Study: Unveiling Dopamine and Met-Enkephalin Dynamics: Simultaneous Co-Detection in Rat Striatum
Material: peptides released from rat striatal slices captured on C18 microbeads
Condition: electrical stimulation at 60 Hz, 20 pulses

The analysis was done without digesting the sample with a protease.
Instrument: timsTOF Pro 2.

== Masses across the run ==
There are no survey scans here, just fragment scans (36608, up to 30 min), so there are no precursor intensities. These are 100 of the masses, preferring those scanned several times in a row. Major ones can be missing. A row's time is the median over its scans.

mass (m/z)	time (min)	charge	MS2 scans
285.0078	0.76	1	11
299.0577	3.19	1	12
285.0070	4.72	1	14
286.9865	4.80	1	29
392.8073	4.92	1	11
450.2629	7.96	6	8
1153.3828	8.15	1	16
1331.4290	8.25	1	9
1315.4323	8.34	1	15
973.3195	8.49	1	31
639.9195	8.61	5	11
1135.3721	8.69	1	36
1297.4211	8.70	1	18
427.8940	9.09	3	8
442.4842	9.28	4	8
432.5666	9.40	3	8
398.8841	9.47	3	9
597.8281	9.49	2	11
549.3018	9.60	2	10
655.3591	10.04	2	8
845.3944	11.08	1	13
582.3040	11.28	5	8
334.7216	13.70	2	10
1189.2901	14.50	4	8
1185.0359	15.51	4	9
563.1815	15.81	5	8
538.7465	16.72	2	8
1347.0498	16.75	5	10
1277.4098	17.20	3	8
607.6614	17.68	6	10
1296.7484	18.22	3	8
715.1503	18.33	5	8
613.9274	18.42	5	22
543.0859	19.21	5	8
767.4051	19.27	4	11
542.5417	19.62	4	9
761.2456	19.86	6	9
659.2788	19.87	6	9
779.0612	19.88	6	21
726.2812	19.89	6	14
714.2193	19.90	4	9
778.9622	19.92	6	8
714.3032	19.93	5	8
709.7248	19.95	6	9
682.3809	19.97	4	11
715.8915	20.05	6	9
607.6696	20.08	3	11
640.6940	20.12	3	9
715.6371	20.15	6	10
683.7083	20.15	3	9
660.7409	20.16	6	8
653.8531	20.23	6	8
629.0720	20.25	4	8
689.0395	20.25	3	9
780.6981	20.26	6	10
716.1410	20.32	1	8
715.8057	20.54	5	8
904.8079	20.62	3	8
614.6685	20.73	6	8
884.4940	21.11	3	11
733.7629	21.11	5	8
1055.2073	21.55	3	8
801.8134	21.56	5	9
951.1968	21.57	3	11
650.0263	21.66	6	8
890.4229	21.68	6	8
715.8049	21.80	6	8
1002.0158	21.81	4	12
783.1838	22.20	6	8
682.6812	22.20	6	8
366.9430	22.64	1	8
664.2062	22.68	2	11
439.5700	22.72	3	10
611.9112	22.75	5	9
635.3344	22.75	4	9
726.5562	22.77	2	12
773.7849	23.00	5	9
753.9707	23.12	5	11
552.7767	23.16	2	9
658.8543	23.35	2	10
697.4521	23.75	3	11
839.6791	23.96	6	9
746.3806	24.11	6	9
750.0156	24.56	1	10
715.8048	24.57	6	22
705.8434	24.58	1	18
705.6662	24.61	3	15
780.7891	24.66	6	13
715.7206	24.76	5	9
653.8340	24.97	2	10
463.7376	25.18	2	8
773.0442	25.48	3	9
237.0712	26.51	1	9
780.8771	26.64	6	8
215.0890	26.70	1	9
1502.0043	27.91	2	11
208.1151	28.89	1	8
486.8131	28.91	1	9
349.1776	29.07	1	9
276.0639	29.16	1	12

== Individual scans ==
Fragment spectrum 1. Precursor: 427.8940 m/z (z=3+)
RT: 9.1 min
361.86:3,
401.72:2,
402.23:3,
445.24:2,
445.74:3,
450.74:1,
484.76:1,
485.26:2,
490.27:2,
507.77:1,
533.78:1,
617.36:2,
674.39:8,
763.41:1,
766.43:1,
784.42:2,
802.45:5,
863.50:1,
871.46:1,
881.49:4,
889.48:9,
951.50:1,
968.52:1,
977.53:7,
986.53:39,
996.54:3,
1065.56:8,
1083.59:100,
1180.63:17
Ranking:
- TPPPSQGKGRGLS: high
From: Myelin basic protein (Mbp, P02688)
Fragment matches: y11+++ at 361.86 | y8++ at 401.72 | y9++ at 445.24 | y10-H2O++ at 484.76 | y10-NH3++ at 485.26 | y11-NH3++ at 533.78 | y6 at 617.36 | y7 at 674.39 | y8-H2O at 784.42 | y8 at 802.45 | y9-H2O at 871.46 | y9 at 889.48 | y10-H2O at 968.52 | y10 at 986.53 | y11-H2O at 1065.56 | y11 at 1083.59 | y12 at 1180.63

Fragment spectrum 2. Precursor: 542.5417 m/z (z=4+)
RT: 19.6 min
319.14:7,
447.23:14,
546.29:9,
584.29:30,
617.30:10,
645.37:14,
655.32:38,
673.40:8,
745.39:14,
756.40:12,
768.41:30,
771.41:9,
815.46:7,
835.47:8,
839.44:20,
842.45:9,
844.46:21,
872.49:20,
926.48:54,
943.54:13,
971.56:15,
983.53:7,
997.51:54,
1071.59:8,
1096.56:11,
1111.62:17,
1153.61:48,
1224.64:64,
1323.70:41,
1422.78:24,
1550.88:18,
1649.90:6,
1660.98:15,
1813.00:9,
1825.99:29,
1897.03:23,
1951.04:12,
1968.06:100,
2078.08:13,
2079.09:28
Ranking:
- AQAAFQKVVAGVASALAHKYH: high
From: Hemoglobin subunit beta-1 (Hbb, P02091) (or a close relative)
Fragment matches: y2 at 319.14 | y3 at 447.23 | y4 at 584.29 | b6 at 617.30 | y5 at 655.32 | b7 at 745.39 | y6 at 768.41 | y7 at 839.44 | b8 at 844.46 | y8 at 926.48 | y9 at 997.51 | b11 at 1071.59 | y11 at 1153.61 | y12 at 1224.64 | y13 at 1323.70 | y14 at 1422.78 | y15 at 1550.88 | y17 at 1825.99 | y18 at 1897.03 | y19-NH3 at 1951.04 | y19 at 1968.06 | y20-NH3 at 2079.09

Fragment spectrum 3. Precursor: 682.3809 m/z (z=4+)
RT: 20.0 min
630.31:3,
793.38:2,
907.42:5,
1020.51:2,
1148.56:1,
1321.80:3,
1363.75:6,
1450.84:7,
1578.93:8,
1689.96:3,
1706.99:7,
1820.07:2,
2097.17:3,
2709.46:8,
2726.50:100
Ranking:
- GRTLSDYNIQKESTLHLVLRLRGG: fairly high
From: Ubiquitin-ribosomal protein eL40 fusion protein (Uba52, P62986) (or a close relative)
Fragment matches: b6 at 630.31 | b7 at 793.38 | b8 at 907.42 | b9 at 1020.51 | b10 at 1148.56 | y12 at 1321.80 | parent++ at 1363.75 | y13 at 1450.84 | y14 at 1578.93 | y15-NH3 at 1689.96 | y15 at 1706.99 | y16 at 1820.07 | y18 at 2097.17 | parent at 2726.50

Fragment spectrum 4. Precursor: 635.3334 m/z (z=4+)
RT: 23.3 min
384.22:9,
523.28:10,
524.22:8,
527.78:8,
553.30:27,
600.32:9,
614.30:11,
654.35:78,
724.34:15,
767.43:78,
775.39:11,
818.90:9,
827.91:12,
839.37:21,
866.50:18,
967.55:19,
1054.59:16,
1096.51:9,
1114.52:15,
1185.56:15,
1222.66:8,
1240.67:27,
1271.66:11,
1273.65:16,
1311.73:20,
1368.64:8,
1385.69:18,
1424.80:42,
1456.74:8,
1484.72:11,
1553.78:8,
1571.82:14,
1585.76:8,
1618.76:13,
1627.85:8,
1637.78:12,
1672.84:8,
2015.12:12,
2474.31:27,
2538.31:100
Ranking:
- PAM[+15.9949]HASLDKFLASVSTVLTSKYR: high
From: Hemoglobin subunit alpha-1/2 (Hba1, P01946) (or a close relative)
Fragment matches: y6++ at 384.22 | b5 at 524.22 | y9++ at 527.78 | y4 at 553.30 | b11++ at 614.30 | y5 at 654.35 | b7 at 724.34 | y6 at 767.43 | b16-H2O++ at 827.91 | b8 at 839.37 | y7 at 866.50 | y8 at 967.55 | y9 at 1054.59 | b10-H2O at 1096.51 | b10 at 1114.52 | y11-H2O at 1222.66 | y11 at 1240.67 | y12 at 1311.73 | b13-NH3 at 1368.64 | b13 at 1385.69 | y13 at 1424.80 | a14 at 1456.74 | b14 at 1484.72 | b15-H2O at 1553.78 | b15 at 1571.82 | b16 at 1672.84 | y18 at 2015.12 | parent at 2538.31

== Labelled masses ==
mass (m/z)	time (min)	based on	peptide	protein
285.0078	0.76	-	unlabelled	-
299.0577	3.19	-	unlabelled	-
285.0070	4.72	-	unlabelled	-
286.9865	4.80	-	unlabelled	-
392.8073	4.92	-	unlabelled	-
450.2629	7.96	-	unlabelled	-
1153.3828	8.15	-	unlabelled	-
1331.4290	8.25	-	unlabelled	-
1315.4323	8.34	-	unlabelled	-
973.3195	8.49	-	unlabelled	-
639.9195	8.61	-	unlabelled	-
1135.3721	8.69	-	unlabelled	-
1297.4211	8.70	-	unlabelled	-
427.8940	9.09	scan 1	TPPPSQGKGRGLS	Mbp
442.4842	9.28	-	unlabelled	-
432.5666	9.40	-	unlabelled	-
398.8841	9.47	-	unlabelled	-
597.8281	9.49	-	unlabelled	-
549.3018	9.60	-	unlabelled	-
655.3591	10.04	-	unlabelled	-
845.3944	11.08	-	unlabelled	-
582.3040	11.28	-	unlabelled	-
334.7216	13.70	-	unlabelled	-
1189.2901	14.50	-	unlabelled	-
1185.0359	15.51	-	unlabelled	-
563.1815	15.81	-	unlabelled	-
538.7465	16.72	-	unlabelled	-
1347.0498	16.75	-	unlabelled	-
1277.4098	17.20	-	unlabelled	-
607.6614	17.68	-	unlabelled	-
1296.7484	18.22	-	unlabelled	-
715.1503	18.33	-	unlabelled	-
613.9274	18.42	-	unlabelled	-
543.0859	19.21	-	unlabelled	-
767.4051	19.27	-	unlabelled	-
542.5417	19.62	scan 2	AQAAFQKVVAGVASALAHKYH	Hbb (or a close relative)
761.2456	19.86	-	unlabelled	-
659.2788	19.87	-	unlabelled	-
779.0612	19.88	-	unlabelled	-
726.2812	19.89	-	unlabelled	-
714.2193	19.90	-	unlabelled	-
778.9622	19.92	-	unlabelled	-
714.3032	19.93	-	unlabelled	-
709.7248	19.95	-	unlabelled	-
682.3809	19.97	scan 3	GRTLSDYNIQKESTLHLVLRLRGG	Uba52 (or a close relative)
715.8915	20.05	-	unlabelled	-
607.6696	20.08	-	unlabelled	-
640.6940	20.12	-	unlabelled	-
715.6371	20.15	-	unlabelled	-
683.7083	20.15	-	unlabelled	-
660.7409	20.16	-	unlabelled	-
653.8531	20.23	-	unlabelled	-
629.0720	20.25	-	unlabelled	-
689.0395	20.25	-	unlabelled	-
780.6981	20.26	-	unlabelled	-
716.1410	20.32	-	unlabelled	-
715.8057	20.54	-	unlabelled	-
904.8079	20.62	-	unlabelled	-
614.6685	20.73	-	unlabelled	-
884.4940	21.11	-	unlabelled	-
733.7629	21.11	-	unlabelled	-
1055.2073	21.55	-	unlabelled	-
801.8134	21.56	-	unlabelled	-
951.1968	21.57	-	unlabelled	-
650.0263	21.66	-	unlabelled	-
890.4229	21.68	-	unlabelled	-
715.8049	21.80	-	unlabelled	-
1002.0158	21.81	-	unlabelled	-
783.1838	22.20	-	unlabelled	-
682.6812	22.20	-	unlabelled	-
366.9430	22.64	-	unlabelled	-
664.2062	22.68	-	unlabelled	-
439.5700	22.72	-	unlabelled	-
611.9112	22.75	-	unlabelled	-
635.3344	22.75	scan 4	PAM[+15.9949]HASLDKFLASVSTVLTSKYR	Hba1 (or a close relative)
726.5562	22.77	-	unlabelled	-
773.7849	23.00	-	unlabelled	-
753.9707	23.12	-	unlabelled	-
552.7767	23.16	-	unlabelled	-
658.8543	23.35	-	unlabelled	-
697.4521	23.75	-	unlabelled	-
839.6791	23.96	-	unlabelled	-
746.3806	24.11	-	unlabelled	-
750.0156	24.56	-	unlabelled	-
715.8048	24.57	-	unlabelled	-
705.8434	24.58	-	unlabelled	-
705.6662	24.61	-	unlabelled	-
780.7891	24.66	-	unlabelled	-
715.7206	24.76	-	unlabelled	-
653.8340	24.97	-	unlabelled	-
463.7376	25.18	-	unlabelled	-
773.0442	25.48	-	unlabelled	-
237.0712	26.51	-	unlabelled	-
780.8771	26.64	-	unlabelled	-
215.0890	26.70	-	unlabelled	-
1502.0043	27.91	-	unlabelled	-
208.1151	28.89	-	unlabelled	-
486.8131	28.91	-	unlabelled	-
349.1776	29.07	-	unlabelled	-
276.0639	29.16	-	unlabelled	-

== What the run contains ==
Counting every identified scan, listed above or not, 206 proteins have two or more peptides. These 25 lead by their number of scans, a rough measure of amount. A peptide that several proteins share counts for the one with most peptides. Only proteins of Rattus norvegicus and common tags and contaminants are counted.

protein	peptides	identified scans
Myelin basic protein (Mbp, P02688)	158	246
Microtubule-associated protein 2 (Map2, P15146)	111	132
Hemoglobin subunit beta-1 (Hbb, P02091)	23	79
Neurofilament medium polypeptide (Nefm, P12839)	60	71
Microtubule-associated protein 1A (Map1a, P34926)	58	71
Hemoglobin subunit alpha-1/2 (Hba1, P01946)	30	67
Tubulin alpha-1B chain (Tuba1b, Q6P9V9)	47	60
Microtubule-associated protein 1B (Map1b, P15205)	38	48
Tubulin beta-5 chain (Tubb5, P69897)	37	39
Neurofilament light polypeptide (Nefl, P19527)	29	39
Alpha-internexin (Ina, P23565)	27	38
Dihydropyrimidinase-related protein 2 (Dpysl2, P47942)	22	34
Thymosin beta-4 (Tmsb4x, P62329)	25	32
Protein phosphatase 1 regulatory subunit 1B (Ppp1r1b, Q6J4I0)	22	29
Microtubule-associated protein tau (Mapt, P19332)	23	27
Elongation factor 1-alpha 1 (Eef1a1, P62630)	21	25
Ubiquitin-ribosomal protein eL40 fusion protein (Uba52, P62986) (or a close relative)	12	24
Glial fibrillary acidic protein (Gfap, P47819)	20	21
Erythrocyte membrane protein band 4.1-like 3 (Epb41l3, A6KF70)	18	19
Stathmin (Stmn1, P13668)	17	18
A-kinase anchor protein 5 (Akap5, P24587)	14	18
Thymosin beta-10 (Tmsb10, P63312)	12	17
Beta-synuclein (Sncb, Q63754)	16	16
Glyceraldehyde-3-phosphate dehydrogenase (Gapdh, P04797)	13	16
SH3 and multiple ankyrin repeat domains protein 3 (Shank3, Q9JLU4)	15	15